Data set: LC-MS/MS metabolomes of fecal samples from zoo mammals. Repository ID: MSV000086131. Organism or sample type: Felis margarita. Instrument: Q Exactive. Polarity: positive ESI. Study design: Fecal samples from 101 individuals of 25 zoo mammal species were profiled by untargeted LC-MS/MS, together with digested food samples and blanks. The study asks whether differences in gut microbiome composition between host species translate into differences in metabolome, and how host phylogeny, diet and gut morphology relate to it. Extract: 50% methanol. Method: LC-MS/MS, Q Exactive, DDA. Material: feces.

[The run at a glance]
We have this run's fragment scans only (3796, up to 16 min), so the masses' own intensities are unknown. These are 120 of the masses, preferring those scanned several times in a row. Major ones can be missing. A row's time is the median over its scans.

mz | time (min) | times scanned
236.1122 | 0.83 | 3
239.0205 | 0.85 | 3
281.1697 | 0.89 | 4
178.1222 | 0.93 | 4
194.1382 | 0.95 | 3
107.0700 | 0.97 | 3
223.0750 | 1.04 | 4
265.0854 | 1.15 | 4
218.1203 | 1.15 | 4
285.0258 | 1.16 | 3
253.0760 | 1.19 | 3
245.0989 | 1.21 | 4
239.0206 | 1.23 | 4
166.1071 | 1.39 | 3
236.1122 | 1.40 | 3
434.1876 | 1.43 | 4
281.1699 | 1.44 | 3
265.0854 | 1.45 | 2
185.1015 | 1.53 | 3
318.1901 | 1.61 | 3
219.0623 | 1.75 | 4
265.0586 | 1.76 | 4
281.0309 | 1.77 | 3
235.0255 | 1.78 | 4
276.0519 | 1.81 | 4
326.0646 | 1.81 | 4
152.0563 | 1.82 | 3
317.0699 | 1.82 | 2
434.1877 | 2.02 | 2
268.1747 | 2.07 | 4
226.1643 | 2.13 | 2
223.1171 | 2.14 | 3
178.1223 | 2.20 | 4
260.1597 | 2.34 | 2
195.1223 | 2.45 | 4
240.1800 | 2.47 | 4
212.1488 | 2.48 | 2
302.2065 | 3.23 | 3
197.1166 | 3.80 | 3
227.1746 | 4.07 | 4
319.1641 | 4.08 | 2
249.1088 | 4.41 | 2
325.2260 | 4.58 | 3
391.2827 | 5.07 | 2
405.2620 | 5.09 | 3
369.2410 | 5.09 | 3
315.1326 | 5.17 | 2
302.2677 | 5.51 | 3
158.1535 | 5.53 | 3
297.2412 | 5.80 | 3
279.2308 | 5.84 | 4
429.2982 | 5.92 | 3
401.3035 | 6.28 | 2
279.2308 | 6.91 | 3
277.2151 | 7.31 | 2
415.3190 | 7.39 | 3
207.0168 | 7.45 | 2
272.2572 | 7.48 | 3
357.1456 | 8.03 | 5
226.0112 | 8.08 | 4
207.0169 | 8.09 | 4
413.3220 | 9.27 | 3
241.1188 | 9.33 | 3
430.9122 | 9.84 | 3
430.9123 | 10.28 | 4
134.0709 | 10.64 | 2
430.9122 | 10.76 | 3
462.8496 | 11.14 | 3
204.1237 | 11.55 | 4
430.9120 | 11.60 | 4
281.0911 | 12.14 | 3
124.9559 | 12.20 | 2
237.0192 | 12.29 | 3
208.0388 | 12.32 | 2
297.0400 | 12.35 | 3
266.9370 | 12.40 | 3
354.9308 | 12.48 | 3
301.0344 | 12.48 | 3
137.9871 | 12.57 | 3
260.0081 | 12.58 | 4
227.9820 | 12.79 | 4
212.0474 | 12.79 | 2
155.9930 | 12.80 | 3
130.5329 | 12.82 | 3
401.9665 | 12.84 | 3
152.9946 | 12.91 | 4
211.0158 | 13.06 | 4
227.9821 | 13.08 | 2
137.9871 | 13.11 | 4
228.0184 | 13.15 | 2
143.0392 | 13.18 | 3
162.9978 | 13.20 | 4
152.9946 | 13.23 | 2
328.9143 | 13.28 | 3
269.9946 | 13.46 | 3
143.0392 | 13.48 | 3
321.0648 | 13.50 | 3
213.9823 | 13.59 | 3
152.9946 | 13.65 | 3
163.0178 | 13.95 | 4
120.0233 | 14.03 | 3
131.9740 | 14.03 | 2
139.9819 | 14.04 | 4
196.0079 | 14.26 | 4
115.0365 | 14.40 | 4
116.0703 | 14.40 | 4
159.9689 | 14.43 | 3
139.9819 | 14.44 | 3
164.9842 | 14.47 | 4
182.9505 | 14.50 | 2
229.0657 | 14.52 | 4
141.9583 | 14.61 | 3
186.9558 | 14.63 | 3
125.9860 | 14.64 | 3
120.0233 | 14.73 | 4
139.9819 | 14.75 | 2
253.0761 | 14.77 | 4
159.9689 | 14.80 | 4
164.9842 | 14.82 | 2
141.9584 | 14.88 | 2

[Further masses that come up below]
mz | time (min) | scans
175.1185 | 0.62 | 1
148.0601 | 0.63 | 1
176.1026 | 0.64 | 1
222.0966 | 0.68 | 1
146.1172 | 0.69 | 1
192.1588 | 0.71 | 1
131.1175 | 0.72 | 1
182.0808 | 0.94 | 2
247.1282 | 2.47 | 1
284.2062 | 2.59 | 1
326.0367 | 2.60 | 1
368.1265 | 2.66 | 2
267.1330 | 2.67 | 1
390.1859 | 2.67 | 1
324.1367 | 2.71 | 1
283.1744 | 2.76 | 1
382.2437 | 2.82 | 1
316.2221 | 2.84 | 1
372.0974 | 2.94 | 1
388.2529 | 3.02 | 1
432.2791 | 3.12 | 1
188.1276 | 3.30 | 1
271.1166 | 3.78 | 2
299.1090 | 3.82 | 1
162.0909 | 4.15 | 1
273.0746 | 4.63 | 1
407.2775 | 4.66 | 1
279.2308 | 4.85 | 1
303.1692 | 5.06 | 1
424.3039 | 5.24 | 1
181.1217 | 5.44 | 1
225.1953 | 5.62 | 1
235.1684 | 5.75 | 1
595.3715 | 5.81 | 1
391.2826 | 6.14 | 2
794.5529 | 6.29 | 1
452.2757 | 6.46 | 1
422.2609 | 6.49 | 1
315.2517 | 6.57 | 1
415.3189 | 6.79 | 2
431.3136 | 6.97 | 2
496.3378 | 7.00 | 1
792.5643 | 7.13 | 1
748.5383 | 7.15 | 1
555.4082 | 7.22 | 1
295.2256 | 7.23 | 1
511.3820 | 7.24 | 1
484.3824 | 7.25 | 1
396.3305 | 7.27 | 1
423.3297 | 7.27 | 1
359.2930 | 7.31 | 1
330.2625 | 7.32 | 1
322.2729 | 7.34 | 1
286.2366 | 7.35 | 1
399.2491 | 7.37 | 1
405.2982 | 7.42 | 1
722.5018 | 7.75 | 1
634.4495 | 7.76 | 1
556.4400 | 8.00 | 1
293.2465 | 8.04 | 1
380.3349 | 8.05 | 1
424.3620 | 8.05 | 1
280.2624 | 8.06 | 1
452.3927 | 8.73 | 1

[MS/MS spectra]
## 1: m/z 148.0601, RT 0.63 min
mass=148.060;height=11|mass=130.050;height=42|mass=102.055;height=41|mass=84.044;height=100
Neutral formula C5H9NO4 ([M+H]+); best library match glutamic acid, SMILES NC(CCC(=O)O)C(=O)O. Class: Carboxylic acids and derivatives.
Peak assignments:
- 84.044: C4H6NO+
- 102.055: C4H8NO2+
- 130.050: C5H8NO3+
- 148.060: C5H10NO4+ precursor

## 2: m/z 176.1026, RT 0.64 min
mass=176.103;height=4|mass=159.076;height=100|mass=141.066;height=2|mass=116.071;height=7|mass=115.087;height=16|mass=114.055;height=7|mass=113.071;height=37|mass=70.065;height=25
Level 2: Citrulline | C6H13N3O3 | [M+H]+ | NC(=O)NCCCC(N)C(=O)O. Compound class: Organic acids and derivatives / Carboxylic acids and derivatives.
Peak assignments:
- 70.065: C4H8N+
- 113.071: C5H9N2O+
- 114.055: C5H8NO2+
- 115.087: C5H11N2O+
- 116.071: C5H10NO2+ (*CCCC(N)C(=O)O)
- 141.066: C6H9N2O2+
- 159.076: C6H11N2O3+
- 176.103: C6H14N3O3+ precursor

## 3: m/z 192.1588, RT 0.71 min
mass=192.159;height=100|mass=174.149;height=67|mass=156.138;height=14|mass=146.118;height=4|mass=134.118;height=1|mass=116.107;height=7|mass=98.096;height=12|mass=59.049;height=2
[M+H]+ of Triisopropanolamine (C9H21NO3); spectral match. OC(C)CN(CC(C)O)CC(C)O.
Peak assignments:
- 59.049: C3H7O+
- 98.096: C6H12N+
- 116.107: C6H14NO+
- 156.138: C9H18NO+
- 174.149: C9H20NO2+
- 192.159: C9H22NO3+ precursor

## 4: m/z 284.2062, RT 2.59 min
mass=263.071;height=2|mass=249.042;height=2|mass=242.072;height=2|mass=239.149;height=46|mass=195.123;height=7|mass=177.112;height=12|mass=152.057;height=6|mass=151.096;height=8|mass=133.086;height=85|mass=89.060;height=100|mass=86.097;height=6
Tentatively 3,6,9,12,15-Pentaoxaheptadecan-1-ol, CCOCCOCCOCCOCCOCCO (C12H26O6, [M+NH4]+). Class: Organooxygen compounds.
Peak assignments:
- 89.060: C4H9O2+
- 133.086: C6H13O3+
- 151.096: C6H15O4+
- 195.123: C8H19O5+
- 239.149: C10H23O6+
Chance of each structure for C12H26O6 [M+NH4]+:
- 0.54 3,6,9,12,15-Pentaoxaheptadecan-1-ol, CCOCCOCCOCCOCCOCCO
- 0.46 none of these

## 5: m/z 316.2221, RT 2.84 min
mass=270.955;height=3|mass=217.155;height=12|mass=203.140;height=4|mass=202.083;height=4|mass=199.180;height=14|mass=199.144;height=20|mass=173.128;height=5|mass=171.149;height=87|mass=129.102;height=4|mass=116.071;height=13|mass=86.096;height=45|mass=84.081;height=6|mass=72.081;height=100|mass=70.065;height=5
Likely CC(C)C(N)C(=O)NC(C(=O)NC(C(=O)O)C(C)C)C(C)C or a close isomer (C15H29N3O4, [M+H]+). Class: Polypeptides.
Peak assignments:
- 70.065: C4H8N+
- 72.081: C4H10N+
- 84.081: C5H10N+
- 86.096: C5H12N+
- 116.071: C5H10NO2+
- 171.149: C9H19N2O+
- 173.128: C8H17N2O2+
- 199.144: C10H19N2O2+
- 199.180: C11H23N2O+
- 217.155: C10H21N2O3+

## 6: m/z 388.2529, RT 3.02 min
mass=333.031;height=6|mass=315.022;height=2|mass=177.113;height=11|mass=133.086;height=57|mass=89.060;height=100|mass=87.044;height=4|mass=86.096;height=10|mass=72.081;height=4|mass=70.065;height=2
Likely Octaethylene glycol, OCCOCCOCCOCCOCCOCCOCCOCCO (C16H34O9, [M+NH4]+). Class: Organooxygen compounds.
Peak assignments:
- 89.060: C4H9O2+ (*CCOCCO)
- 133.086: C6H13O3+ (*CCOCCOCCO)
- 177.113: C8H17O4+ (*CCOCCOCCOCCO)
Chance of each structure for C16H34O9 [M+NH4]+:
- 0.89 Octaethylene glycol, OCCOCCOCCOCCOCCOCCOCCOCCO
- 0.11 none of these

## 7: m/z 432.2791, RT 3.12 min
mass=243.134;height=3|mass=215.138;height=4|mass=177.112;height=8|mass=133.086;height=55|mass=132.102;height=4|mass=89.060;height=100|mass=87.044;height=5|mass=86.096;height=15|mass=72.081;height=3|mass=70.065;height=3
Likely Nonaethylene glycol, OCCOCCOCCOCCOCCOCCOCCOCCOCCO (C18H38O10, [M+NH4]+). Class: Organooxygen compounds.
Peak assignments:
- 87.044: C4H7O2+
- 89.060: C4H9O2+ (*CCOCCO)
- 133.086: C6H13O3+ (*CCOCCOCCO)
- 177.112: C8H17O4+ (*CCOCCOCCOCCO)
Chance of each structure for C18H38O10 [M+NH4]+:
- 0.85 Nonaethylene glycol, OCCOCCOCCOCCOCCOCCOCCOCCOCCO
- 0.15 none of these

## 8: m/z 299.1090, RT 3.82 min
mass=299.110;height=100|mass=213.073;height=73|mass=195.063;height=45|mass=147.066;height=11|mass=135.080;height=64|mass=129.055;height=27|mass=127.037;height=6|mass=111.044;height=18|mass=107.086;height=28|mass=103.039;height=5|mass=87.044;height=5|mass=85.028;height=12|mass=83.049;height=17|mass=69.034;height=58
Tentatively 3R-[3R-(3R-Hydroxybutyryloxy)-butyryloxy)buteric acid, CC(O)CC(=O)OC(C)CC(=O)OC(C)CC(=O)O (C12H20O7, [M+Na]+).
Peak assignments:
- 69.034: C4H5O+
- 83.049: C5H7O+
- 85.028: C4H5O2+
- 87.044: C4H7O2+
- 103.039: C4H7O3+
- 107.086: C8H11+
- 111.044: C6H7O2+
- 127.037: C4H8NaO3+
- 129.055: C6H9O3+
- 135.080: C9H11O+
- 147.066: C6H11O4+
- 195.063: C8H12NaO4+
- 213.073: C8H14NaO5+
- 299.110: C12H20NaO7+ precursor
Chance of each structure for C12H20O7 [M+Na]+:
- 0.70 3R-[3R-(3R-Hydroxybutyryloxy)-butyryloxy)buteric acid, CC(O)CC(=O)OC(C)CC(=O)OC(C)CC(=O)O
- 0.30 none of these

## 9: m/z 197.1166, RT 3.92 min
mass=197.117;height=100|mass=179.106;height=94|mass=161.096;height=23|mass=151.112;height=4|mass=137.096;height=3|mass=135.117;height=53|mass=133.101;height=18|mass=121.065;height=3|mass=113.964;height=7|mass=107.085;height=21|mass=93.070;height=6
C11H16O3, seen as [M+H]+. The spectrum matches Loliolide, CC1(C)CC(O)CC2(C)OC(=O)C=C12 (MSI level 2). Belongs to Benzofurans.
Peak assignments:
- 93.070: C7H9+
- 107.085: C8H11+
- 121.065: C8H9O+
- 133.101: C10H13+
- 135.117: C10H15+
- 137.096: C9H13O+
- 151.112: C10H15O+
- 161.096: C11H13O+
- 179.106: C11H15O2+
- 197.117: C11H17O3+ precursor

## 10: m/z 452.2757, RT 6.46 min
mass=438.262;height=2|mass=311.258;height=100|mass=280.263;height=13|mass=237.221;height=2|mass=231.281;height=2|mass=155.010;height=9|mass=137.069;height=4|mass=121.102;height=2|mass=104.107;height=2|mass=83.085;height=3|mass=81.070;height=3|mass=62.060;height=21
LPE 16:1, C21H42NO7P, [M+H]+; lysophosphatidylethanolamine by its class-specific fragments.
Peak assignments:
- 62.060: C2H8NO+
- 155.010: C3H8O5P+
- 280.263: C18H34NO+
- 311.258: C19H35O3+

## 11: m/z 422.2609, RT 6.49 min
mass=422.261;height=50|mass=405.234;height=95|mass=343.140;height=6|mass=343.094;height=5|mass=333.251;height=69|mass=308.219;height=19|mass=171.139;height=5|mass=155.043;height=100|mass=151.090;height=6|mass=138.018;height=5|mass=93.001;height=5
Tentatively CCCCCCCCCCCCCC(=O)NCC(=O)NC(CC(N)=O)C(=O)O or a related isomer (C20H37N3O5, [M+Na]+). Class: Carboxylic acids and derivatives.
Peak assignments:
- 138.018: C6H4NO3+
- 155.043: C4H8N2NaO3+
- 171.139: C10H19O2+
- 308.219: C16H31NNaO3+
- 333.251: C18H34N2NaO2+
- 405.234: C20H34N2NaO5+
- 422.261: C20H37N3NaO5+ precursor
Chance of each structure for C20H37N3O5 [M+Na]+:
- 0.21 CCCCCCCCCCCCCC(=O)NCC(=O)NC(CC(N)=O)C(=O)O
- 0.79 none of these

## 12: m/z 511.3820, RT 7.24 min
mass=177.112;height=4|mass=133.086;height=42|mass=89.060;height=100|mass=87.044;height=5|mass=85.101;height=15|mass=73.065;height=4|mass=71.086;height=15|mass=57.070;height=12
Tentatively CCCCCCCCCCOCCOCCOCCOCCOCCOCCOCCOCCO or a related isomer (C26H54O9, [M+H]+). Class: Organooxygen compounds.
Peak assignments:
- 57.070: C4H9+
- 71.086: C5H11+
- 85.101: C6H13+
- 87.044: C4H7O2+
- 89.060: C4H9O2+
- 133.086: C6H13O3+

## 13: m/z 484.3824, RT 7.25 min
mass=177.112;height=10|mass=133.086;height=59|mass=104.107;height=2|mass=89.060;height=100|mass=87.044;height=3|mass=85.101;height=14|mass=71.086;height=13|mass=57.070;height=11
Tentatively CCCCCCCCCCOCCOCCOCCOCCOCCOCCOCCO or a related isomer (C24H50O8, [M+NH4]+). Class: Organooxygen compounds.
Peak assignments:
- 57.070: C4H9+
- 71.086: C5H11+
- 85.101: C6H13+
- 89.060: C4H9O2+
- 133.086: C6H13O3+
- 177.112: C8H17O4+

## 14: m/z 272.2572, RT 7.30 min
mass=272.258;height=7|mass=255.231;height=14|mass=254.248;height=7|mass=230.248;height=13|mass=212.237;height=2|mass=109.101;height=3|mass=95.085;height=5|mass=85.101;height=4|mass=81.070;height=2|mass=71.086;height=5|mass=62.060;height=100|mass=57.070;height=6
Level 3: NAE 14:0 | C16H33NO2 | [M+H]+.
Peak assignments:
- 57.070: C4H9+
- 62.060: C2H8NO+
- 71.086: C5H11+
- 95.085: C7H11+
- 230.248: C14H32NO+
- 254.248: C16H32NO+
- 255.231: C16H31O2+
- 272.258: C16H34NO2+ precursor

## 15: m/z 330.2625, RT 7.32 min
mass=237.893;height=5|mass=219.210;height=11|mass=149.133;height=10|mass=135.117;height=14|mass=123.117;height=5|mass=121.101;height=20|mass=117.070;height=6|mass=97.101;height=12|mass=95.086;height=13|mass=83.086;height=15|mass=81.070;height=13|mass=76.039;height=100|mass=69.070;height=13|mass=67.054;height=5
[M+H]+ of C18H35NO4. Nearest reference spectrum 3-hydroxyhexadecanoyl glycine, CCCCCCCCCCCCCC(O)CC(=O)NCC(=O)O; the fit is partial, so an isomer is as likely. Chain isomers are possible. Compound class: Organic acids and derivatives / Carboxylic acids and derivatives.
Peak assignments:
- 67.054: C5H7+
- 69.070: C5H9+
- 76.039: C2H6NO2+
- 81.070: C6H9+
- 83.086: C6H11+
- 95.086: C7H11+
- 97.101: C7H13+
- 121.101: C9H13+
- 123.117: C9H15+
- 135.117: C10H15+
- 149.133: C11H17+
- 219.210: C16H27+

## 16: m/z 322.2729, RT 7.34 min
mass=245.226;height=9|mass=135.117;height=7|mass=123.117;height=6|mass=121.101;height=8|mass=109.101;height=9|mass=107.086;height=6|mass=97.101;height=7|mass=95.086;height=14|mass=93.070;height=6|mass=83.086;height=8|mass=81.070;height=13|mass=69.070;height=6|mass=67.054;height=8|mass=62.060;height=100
Tentatively the lipid NAE 18:3 (C20H35NO2, [M+H]+).
Peak assignments:
- 62.060: C2H8NO+
- 67.054: C5H7+
- 69.070: C5H9+
- 81.070: C6H9+
- 83.086: C6H11+
- 93.070: C7H9+
- 95.086: C7H11+
- 97.101: C7H13+
- 107.086: C8H11+
- 109.101: C8H13+
- 121.101: C9H13+
- 123.117: C9H15+
- 135.117: C10H15+
- 245.226: C18H29+

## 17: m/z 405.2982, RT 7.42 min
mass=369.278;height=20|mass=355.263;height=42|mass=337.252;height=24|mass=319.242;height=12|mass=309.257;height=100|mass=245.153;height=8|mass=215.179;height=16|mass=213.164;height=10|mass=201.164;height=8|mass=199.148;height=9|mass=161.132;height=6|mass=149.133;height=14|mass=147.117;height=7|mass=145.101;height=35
Neutral formula C25H40O4 ([M+H]+); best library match methyl (3alpha)-3-hydroxy-12-oxocholan-24-oate, SMILES COC(=O)CCC(C)C1CCC2C3CCC4CC(O)CCC4(C)C3CC(=O)C12C. Compound class: Lipids and lipid-like molecules / Steroids and steroid derivatives.
Peak assignments:
- 145.101: C11H13+
- 147.117: C11H15+
- 149.133: C11H17+
- 161.132: C12H17+
- 199.148: C15H19+
- 201.164: C15H21+
- 213.164: C16H21+
- 215.179: C16H23+
- 245.153: C16H21O2+
- 309.257: C23H33+
- 319.242: C24H31+
- 337.252: C24H33O+
- 355.263: C24H35O2+
- 369.278: C25H37O2+

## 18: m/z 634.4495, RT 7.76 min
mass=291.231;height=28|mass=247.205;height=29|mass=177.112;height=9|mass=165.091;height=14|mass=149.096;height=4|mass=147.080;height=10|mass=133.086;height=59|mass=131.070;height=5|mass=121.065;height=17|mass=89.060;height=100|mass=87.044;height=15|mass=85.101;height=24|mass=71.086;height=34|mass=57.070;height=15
Level 2: Nonoxynol-9 | C33H60O10 | [M+NH4]+ | CCCCCCCCCc1ccc(OCCOCCOCCOCCOCCOCCOCCOCCOCCO)cc1. (Benzenoids / Phenol ethers).
Peak assignments:
- 57.070: C4H9+ (*CCCC)
- 71.086: C5H11+ (*CCCCC)
- 85.101: C6H13+ (*CCCCCC)
- 87.044: C4H7O2+
- 89.060: C4H9O2+ (*CCOCCO)
- 121.065: C8H9O+
- 131.070: C6H11O3+
- 133.086: C6H13O3+ (*CCOCCOCCO)
- 147.080: C10H11O+
- 149.096: C10H13O+
- 165.091: C10H13O2+
- 177.112: C8H17O4+ (*CCOCCOCCOCCO)
- 247.205: C17H27O+ (*CCOc1ccc(CCCCCCCCC)cc1)
- 291.231: C19H31O2+ (*CCOCCOc1ccc(CCCCCCCCC)cc1)

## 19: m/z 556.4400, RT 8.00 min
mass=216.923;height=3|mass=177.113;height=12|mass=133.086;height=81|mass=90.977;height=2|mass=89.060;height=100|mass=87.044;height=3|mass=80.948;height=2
Likely Octaethylene glycol monododecyl ether, CCCCCCCCCCCCOCCOCCOCCOCCOCCOCCOCCOCCO or a close isomer (C28H58O9, [M+NH4]+). Class: Organooxygen compounds.
Peak assignments:
- 89.060: C4H9O2+
- 133.086: C6H13O3+
- 177.113: C8H17O4+

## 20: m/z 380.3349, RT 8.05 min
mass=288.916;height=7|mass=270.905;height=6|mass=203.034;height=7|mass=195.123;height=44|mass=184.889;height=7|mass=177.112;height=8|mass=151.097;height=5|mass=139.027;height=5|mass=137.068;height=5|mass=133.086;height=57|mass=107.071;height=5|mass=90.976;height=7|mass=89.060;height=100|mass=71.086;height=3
Tentatively 3,6,9,12-Tetraoxatetracosan-1-ol, CCCCCCCCCCCCOCCOCCOCCOCCO or a related isomer (C20H42O5, [M+NH4]+). Class: Organooxygen compounds.
Peak assignments:
- 107.071: C4H11O3+
- 151.097: C6H15O4+
- 195.123: C8H19O5+

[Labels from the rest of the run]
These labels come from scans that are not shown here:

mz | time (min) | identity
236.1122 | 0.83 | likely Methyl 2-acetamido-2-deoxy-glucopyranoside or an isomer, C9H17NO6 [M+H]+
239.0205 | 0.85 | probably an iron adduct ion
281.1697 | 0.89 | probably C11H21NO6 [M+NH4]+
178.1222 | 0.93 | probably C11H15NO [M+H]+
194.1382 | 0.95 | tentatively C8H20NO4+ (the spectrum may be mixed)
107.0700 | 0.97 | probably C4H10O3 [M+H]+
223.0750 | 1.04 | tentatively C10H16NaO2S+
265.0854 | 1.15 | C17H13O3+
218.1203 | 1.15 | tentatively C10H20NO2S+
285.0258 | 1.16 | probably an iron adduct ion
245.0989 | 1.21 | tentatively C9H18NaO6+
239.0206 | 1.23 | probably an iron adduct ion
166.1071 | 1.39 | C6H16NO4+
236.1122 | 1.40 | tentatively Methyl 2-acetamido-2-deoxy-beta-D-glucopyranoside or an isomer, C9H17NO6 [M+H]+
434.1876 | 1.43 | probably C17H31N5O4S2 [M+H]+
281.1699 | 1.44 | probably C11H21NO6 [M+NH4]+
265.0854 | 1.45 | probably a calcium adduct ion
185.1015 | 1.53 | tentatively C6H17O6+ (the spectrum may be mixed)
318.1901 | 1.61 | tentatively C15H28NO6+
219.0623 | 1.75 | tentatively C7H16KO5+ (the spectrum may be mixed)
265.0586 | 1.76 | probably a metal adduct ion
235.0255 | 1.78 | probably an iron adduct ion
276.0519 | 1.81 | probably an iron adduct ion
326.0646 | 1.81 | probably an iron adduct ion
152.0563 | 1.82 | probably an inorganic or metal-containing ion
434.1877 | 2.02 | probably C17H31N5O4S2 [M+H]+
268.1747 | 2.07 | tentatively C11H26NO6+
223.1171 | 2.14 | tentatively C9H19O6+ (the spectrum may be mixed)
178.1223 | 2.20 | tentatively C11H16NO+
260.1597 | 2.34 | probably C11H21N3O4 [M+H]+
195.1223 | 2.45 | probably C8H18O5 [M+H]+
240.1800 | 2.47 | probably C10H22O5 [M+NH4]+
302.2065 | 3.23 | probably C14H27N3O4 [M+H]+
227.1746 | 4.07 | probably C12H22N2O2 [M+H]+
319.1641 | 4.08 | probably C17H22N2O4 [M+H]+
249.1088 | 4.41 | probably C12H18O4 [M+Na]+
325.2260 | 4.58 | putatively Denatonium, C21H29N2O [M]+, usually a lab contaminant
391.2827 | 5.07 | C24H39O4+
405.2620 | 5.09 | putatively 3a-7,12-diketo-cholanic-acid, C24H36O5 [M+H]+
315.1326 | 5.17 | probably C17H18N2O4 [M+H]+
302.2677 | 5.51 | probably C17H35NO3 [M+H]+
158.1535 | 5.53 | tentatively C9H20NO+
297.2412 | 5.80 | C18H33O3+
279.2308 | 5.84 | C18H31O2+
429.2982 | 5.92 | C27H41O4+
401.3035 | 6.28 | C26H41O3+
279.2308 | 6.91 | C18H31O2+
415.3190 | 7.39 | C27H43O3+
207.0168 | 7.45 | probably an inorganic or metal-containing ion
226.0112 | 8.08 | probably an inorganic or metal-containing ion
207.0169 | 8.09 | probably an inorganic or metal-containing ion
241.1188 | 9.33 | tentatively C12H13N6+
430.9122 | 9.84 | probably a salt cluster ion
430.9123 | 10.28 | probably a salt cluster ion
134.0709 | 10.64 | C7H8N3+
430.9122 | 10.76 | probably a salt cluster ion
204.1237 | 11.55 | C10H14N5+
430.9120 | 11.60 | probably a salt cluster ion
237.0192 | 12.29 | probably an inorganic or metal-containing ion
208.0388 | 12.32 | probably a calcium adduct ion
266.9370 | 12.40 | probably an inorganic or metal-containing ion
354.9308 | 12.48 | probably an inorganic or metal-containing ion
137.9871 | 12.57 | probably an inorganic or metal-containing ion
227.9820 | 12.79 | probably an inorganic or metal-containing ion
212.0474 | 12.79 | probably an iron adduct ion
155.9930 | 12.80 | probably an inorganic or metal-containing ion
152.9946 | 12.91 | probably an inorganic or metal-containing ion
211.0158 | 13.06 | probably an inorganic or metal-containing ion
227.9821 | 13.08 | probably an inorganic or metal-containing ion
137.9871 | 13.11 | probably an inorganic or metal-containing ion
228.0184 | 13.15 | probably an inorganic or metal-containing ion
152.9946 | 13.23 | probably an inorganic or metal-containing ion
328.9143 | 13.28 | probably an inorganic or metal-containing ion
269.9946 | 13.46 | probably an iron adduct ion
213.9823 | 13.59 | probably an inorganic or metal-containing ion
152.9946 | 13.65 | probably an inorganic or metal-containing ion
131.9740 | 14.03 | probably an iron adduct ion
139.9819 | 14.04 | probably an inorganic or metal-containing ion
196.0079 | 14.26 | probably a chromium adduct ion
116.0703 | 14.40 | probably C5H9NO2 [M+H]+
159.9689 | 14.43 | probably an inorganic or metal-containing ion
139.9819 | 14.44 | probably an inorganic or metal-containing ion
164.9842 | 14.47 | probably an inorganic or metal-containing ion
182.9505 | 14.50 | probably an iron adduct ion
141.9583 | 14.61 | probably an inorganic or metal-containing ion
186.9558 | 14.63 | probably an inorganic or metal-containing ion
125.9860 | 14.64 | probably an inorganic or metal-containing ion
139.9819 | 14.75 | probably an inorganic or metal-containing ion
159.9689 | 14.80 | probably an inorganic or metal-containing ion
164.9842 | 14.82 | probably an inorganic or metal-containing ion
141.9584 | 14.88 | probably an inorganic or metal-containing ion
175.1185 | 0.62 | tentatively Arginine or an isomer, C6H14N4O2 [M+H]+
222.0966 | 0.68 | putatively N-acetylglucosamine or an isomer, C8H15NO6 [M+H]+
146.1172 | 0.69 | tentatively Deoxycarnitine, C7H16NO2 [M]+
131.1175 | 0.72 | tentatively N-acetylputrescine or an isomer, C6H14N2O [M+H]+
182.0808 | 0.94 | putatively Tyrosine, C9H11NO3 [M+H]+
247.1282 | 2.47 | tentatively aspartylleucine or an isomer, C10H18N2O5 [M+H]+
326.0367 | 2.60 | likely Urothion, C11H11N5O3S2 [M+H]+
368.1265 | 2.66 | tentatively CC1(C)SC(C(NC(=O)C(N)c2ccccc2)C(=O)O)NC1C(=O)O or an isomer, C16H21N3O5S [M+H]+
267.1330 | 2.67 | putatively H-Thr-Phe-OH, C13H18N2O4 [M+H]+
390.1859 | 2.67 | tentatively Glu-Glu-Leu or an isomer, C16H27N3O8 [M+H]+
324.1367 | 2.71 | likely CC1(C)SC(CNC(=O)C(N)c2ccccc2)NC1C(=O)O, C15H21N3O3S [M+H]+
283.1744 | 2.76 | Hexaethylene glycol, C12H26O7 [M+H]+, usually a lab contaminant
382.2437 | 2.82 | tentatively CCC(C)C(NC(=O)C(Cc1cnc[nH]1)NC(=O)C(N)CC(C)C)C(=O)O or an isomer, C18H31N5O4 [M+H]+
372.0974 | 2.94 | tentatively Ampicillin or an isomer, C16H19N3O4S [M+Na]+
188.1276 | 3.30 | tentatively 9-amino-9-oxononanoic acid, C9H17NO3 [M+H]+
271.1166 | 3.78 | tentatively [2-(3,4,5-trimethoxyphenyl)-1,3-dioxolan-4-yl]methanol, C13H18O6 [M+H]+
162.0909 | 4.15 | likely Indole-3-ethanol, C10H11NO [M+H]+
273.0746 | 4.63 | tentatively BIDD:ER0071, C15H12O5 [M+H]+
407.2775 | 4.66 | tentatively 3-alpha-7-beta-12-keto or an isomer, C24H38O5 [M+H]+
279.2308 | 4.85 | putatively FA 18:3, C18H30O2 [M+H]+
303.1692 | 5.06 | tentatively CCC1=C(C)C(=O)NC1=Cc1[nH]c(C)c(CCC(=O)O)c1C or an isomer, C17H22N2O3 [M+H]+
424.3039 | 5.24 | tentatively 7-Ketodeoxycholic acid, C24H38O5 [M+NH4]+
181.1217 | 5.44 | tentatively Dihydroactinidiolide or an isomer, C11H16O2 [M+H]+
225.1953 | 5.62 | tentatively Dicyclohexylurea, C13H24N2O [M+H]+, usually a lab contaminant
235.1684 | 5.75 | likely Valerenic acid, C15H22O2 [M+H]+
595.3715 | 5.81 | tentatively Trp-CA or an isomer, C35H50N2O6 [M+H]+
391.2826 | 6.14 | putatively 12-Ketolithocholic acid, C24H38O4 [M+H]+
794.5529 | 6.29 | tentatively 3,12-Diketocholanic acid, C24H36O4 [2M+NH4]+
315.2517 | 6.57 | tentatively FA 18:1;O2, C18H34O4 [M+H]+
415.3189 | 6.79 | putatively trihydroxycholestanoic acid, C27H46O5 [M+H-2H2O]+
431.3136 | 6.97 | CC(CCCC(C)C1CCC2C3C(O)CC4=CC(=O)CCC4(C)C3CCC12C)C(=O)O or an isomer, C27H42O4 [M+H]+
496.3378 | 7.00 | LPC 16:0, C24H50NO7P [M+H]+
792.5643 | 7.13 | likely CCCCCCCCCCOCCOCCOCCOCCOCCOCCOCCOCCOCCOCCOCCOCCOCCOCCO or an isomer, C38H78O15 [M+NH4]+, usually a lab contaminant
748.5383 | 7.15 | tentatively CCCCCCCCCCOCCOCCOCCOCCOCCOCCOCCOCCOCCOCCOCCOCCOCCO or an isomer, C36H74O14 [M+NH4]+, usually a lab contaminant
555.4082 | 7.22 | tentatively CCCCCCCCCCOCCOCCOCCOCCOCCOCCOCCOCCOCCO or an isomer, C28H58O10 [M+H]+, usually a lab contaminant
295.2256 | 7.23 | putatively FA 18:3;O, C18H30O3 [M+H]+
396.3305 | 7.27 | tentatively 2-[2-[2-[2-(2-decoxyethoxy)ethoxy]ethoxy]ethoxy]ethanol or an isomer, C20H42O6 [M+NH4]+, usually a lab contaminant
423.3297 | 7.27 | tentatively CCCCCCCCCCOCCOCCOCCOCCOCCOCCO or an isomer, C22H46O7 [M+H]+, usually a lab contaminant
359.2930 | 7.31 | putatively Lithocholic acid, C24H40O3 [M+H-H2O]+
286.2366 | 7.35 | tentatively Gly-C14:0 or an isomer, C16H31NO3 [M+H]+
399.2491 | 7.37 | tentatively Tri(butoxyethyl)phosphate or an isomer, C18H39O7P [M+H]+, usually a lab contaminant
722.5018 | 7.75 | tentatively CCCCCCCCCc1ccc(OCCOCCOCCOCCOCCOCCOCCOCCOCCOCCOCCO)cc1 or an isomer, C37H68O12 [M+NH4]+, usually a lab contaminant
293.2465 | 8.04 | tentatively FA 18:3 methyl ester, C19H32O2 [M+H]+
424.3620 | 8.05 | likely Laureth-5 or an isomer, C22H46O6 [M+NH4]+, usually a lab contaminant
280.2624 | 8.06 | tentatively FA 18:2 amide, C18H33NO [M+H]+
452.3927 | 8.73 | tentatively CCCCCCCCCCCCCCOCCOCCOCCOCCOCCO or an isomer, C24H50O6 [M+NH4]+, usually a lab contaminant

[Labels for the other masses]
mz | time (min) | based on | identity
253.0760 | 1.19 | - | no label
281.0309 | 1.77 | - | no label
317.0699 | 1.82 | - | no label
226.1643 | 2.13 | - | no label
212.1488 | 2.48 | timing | probably [M+NH4]+ of the molecule that gives 195.1223 (C8H18O5)
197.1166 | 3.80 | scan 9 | putatively Loliolide, C11H16O3 [M+H]+
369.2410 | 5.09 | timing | probably [M+H-2H2O]+ of the molecule that gives 405.2620 (putatively 3a-7,12-diketo-cholanic-acid)
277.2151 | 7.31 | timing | probably [M+H-H2O]+ of the molecule that gives 295.2256 (putatively FA 18:3;O)
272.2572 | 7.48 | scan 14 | NAE 14:0, C16H33NO2 [M+H]+
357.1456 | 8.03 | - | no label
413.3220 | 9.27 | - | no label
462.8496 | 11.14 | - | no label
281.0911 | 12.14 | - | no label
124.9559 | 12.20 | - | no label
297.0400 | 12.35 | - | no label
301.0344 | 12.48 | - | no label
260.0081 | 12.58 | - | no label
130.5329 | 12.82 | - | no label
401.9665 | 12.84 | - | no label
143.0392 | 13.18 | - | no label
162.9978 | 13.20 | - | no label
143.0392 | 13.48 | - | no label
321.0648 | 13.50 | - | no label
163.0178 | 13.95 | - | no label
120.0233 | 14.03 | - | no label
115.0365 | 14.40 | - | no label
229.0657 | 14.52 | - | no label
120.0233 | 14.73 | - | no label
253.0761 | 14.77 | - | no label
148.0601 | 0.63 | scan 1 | putatively glutamic acid, C5H9NO4 [M+H]+
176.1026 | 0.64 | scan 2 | putatively Citrulline, C6H13N3O3 [M+H]+
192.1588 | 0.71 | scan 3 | putatively Triisopropanolamine, C9H21NO3 [M+H]+, usually a lab contaminant
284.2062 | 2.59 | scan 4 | tentatively 3,6,9,12,15-Pentaoxaheptadecan-1-ol, C12H26O6 [M+NH4]+, usually a lab contaminant
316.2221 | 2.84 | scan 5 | likely CC(C)C(N)C(=O)NC(C(=O)NC(C(=O)O)C(C)C)C(C)C or an isomer, C15H29N3O4 [M+H]+
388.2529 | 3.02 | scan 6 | likely Octaethylene glycol, C16H34O9 [M+NH4]+, usually a lab contaminant
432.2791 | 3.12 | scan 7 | likely Nonaethylene glycol, C18H38O10 [M+NH4]+, usually a lab contaminant
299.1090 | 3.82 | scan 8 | tentatively 3R-[3R-(3R-Hydroxybutyryloxy)-butyryloxy)buteric acid, C12H20O7 [M+Na]+
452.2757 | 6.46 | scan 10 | LPE 16:1, C21H42NO7P [M+H]+
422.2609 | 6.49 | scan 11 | tentatively CCCCCCCCCCCCCC(=O)NCC(=O)NC(CC(N)=O)C(=O)O or an isomer, C20H37N3O5 [M+Na]+
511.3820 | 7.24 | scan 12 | tentatively CCCCCCCCCCOCCOCCOCCOCCOCCOCCOCCOCCO or an isomer, C26H54O9 [M+H]+, usually a lab contaminant
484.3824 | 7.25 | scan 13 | tentatively CCCCCCCCCCOCCOCCOCCOCCOCCOCCOCCO or an isomer, C24H50O8 [M+NH4]+, usually a lab contaminant
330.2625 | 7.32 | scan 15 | tentatively 3-hydroxyhexadecanoyl glycine or an isomer, C18H35NO4 [M+H]+
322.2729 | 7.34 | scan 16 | tentatively NAE 18:3, C20H35NO2 [M+H]+
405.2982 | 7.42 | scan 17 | putatively methyl (3alpha)-3-hydroxy-12-oxocholan-24-oate, C25H40O4 [M+H]+
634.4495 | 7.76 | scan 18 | putatively Nonoxynol-9, C33H60O10 [M+NH4]+, usually a lab contaminant
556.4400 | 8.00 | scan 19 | likely Octaethylene glycol monododecyl ether or an isomer, C28H58O9 [M+NH4]+, usually a lab contaminant
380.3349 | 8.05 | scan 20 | tentatively 3,6,9,12-Tetraoxatetracosan-1-ol or an isomer, C20H42O5 [M+NH4]+, usually a lab contaminant

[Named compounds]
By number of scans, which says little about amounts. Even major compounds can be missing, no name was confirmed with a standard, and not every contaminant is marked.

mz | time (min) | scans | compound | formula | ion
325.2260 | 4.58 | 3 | putatively Denatonium, usually a lab contaminant | C21H29N2O | [M]+
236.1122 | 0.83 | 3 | likely Methyl 2-acetamido-2-deoxy-glucopyranoside or an isomer | C9H17NO6 | [M+H]+
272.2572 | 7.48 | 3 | NAE 14:0 | C16H33NO2 | [M+H]+
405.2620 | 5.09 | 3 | putatively 3a-7,12-diketo-cholanic-acid | C24H36O5 | [M+H]+
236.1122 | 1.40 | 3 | tentatively Methyl 2-acetamido-2-deoxy-beta-D-glucopyranoside or an isomer | C9H17NO6 | [M+H]+
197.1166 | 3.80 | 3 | putatively Loliolide | C11H16O3 | [M+H]+
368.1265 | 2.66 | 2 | tentatively CC1(C)SC(C(NC(=O)C(N)c2ccccc2)C(=O)O)NC1C(=O)O or an isomer | C16H21N3O5S | [M+H]+
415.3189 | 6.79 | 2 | putatively trihydroxycholestanoic acid | C27H46O5 | [M+H-2H2O]+
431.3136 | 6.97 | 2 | CC(CCCC(C)C1CCC2C3C(O)CC4=CC(=O)CCC4(C)C3CCC12C)C(=O)O or an isomer | C27H42O4 | [M+H]+
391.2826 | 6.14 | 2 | putatively 12-Ketolithocholic acid | C24H38O4 | [M+H]+
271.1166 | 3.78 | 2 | tentatively [2-(3,4,5-trimethoxyphenyl)-1,3-dioxolan-4-yl]methanol | C13H18O6 | [M+H]+
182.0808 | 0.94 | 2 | putatively Tyrosine | C9H11NO3 | [M+H]+
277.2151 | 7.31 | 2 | putatively FA 18:3;O | C18H30O3 | probably [M+H-H2O]+
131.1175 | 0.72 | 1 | tentatively N-acetylputrescine or an isomer | C6H14N2O | [M+H]+
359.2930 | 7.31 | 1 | putatively Lithocholic acid | C24H40O3 | [M+H-H2O]+
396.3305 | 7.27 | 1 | tentatively 2-[2-[2-[2-(2-decoxyethoxy)ethoxy]ethoxy]ethoxy]ethanol or an isomer, usually a lab contaminant | C20H42O6 | [M+NH4]+
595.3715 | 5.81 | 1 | tentatively Trp-CA or an isomer | C35H50N2O6 | [M+H]+
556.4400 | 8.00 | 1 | likely Octaethylene glycol monododecyl ether or an isomer, usually a lab contaminant | C28H58O9 | [M+NH4]+
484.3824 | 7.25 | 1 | tentatively CCCCCCCCCCOCCOCCOCCOCCOCCOCCOCCO or an isomer, usually a lab contaminant | C24H50O8 | [M+NH4]+
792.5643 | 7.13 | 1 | likely CCCCCCCCCCOCCOCCOCCOCCOCCOCCOCCOCCOCCOCCOCCOCCOCCOCCO or an isomer, usually a lab contaminant | C38H78O15 | [M+NH4]+
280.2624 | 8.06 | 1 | tentatively FA 18:2 amide | C18H33NO | [M+H]+
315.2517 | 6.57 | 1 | tentatively FA 18:1;O2 | C18H34O4 | [M+H]+
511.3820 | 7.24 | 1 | tentatively CCCCCCCCCCOCCOCCOCCOCCOCCOCCOCCOCCO or an isomer, usually a lab contaminant | C26H54O9 | [M+H]+
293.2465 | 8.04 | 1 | tentatively FA 18:3 methyl ester | C19H32O2 | [M+H]+
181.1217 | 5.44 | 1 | tentatively Dihydroactinidiolide or an isomer | C11H16O2 | [M+H]+
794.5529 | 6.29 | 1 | tentatively 3,12-Diketocholanic acid | C24H36O4 | [2M+NH4]+
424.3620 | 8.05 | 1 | likely Laureth-5 or an isomer, usually a lab contaminant | C22H46O6 | [M+NH4]+
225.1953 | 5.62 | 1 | tentatively Dicyclohexylurea, usually a lab contaminant | C13H24N2O | [M+H]+
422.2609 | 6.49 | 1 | tentatively CCCCCCCCCCCCCC(=O)NCC(=O)NC(CC(N)=O)C(=O)O or an isomer | C20H37N3O5 | [M+Na]+
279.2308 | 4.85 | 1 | putatively FA 18:3 | C18H30O2 | [M+H]+
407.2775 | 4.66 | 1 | tentatively 3-alpha-7-beta-12-keto or an isomer | C24H38O5 | [M+H]+
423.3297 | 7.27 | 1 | tentatively CCCCCCCCCCOCCOCCOCCOCCOCCOCCO or an isomer, usually a lab contaminant | C22H46O7 | [M+H]+
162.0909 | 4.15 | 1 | likely Indole-3-ethanol | C10H11NO | [M+H]+
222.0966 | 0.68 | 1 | putatively N-acetylglucosamine or an isomer | C8H15NO6 | [M+H]+
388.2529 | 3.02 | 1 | likely Octaethylene glycol, usually a lab contaminant | C16H34O9 | [M+NH4]+
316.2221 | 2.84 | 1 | likely CC(C)C(N)C(=O)NC(C(=O)NC(C(=O)O)C(C)C)C(C)C or an isomer | C15H29N3O4 | [M+H]+
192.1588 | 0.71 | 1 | putatively Triisopropanolamine, usually a lab contaminant | C9H21NO3 | [M+H]+
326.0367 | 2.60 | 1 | likely Urothion | C11H11N5O3S2 | [M+H]+
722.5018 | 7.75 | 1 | tentatively CCCCCCCCCc1ccc(OCCOCCOCCOCCOCCOCCOCCOCCOCCOCCOCCO)cc1 or an isomer, usually a lab contaminant | C37H68O12 | [M+NH4]+
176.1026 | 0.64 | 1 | putatively Citrulline | C6H13N3O3 | [M+H]+
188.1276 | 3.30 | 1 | tentatively 9-amino-9-oxononanoic acid | C9H17NO3 | [M+H]+
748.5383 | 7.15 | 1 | tentatively CCCCCCCCCCOCCOCCOCCOCCOCCOCCOCCOCCOCCOCCOCCOCCOCCO or an isomer, usually a lab contaminant | C36H74O14 | [M+NH4]+
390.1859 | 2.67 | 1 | tentatively Glu-Glu-Leu or an isomer | C16H27N3O8 | [M+H]+
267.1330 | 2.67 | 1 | putatively H-Thr-Phe-OH | C13H18N2O4 | [M+H]+
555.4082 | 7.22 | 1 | tentatively CCCCCCCCCCOCCOCCOCCOCCOCCOCCOCCOCCOCCO or an isomer, usually a lab contaminant | C28H58O10 | [M+H]+
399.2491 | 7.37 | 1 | tentatively Tri(butoxyethyl)phosphate or an isomer, usually a lab contaminant | C18H39O7P | [M+H]+
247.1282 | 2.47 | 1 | tentatively aspartylleucine or an isomer | C10H18N2O5 | [M+H]+
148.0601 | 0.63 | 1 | putatively glutamic acid | C5H9NO4 | [M+H]+
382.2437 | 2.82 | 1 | tentatively CCC(C)C(NC(=O)C(Cc1cnc[nH]1)NC(=O)C(N)CC(C)C)C(=O)O or an isomer | C18H31N5O4 | [M+H]+
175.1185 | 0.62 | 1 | tentatively Arginine or an isomer | C6H14N4O2 | [M+H]+
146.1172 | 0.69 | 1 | tentatively Deoxycarnitine | C7H16NO2 | [M]+
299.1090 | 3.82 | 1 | tentatively 3R-[3R-(3R-Hydroxybutyryloxy)-butyryloxy)buteric acid | C12H20O7 | [M+Na]+
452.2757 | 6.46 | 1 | LPE 16:1 | C21H42NO7P | [M+H]+
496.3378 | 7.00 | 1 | LPC 16:0 | C24H50NO7P | [M+H]+
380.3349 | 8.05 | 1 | tentatively 3,6,9,12-Tetraoxatetracosan-1-ol or an isomer, usually a lab contaminant | C20H42O5 | [M+NH4]+
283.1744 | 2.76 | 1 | Hexaethylene glycol, usually a lab contaminant | C12H26O7 | [M+H]+
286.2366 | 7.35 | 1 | tentatively Gly-C14:0 or an isomer | C16H31NO3 | [M+H]+
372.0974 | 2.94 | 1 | tentatively Ampicillin or an isomer | C16H19N3O4S | [M+Na]+
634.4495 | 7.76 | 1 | putatively Nonoxynol-9, usually a lab contaminant | C33H60O10 | [M+NH4]+
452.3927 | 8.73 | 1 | tentatively CCCCCCCCCCCCCCOCCOCCOCCOCCOCCO or an isomer, usually a lab contaminant | C24H50O6 | [M+NH4]+
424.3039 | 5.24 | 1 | tentatively 7-Ketodeoxycholic acid | C24H38O5 | [M+NH4]+
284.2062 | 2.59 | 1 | tentatively 3,6,9,12,15-Pentaoxaheptadecan-1-ol, usually a lab contaminant | C12H26O6 | [M+NH4]+
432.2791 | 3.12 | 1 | likely Nonaethylene glycol, usually a lab contaminant | C18H38O10 | [M+NH4]+
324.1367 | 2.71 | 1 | likely CC1(C)SC(CNC(=O)C(N)c2ccccc2)NC1C(=O)O | C15H21N3O3S | [M+H]+
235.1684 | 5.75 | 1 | likely Valerenic acid | C15H22O2 | [M+H]+
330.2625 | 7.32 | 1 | tentatively 3-hydroxyhexadecanoyl glycine or an isomer | C18H35NO4 | [M+H]+
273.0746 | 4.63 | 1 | tentatively BIDD:ER0071 | C15H12O5 | [M+H]+
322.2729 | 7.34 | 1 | tentatively NAE 18:3 | C20H35NO2 | [M+H]+
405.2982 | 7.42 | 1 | putatively methyl (3alpha)-3-hydroxy-12-oxocholan-24-oate | C25H40O4 | [M+H]+
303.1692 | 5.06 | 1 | tentatively CCC1=C(C)C(=O)NC1=Cc1[nH]c(C)c(CCC(=O)O)c1C or an isomer | C17H22N2O3 | [M+H]+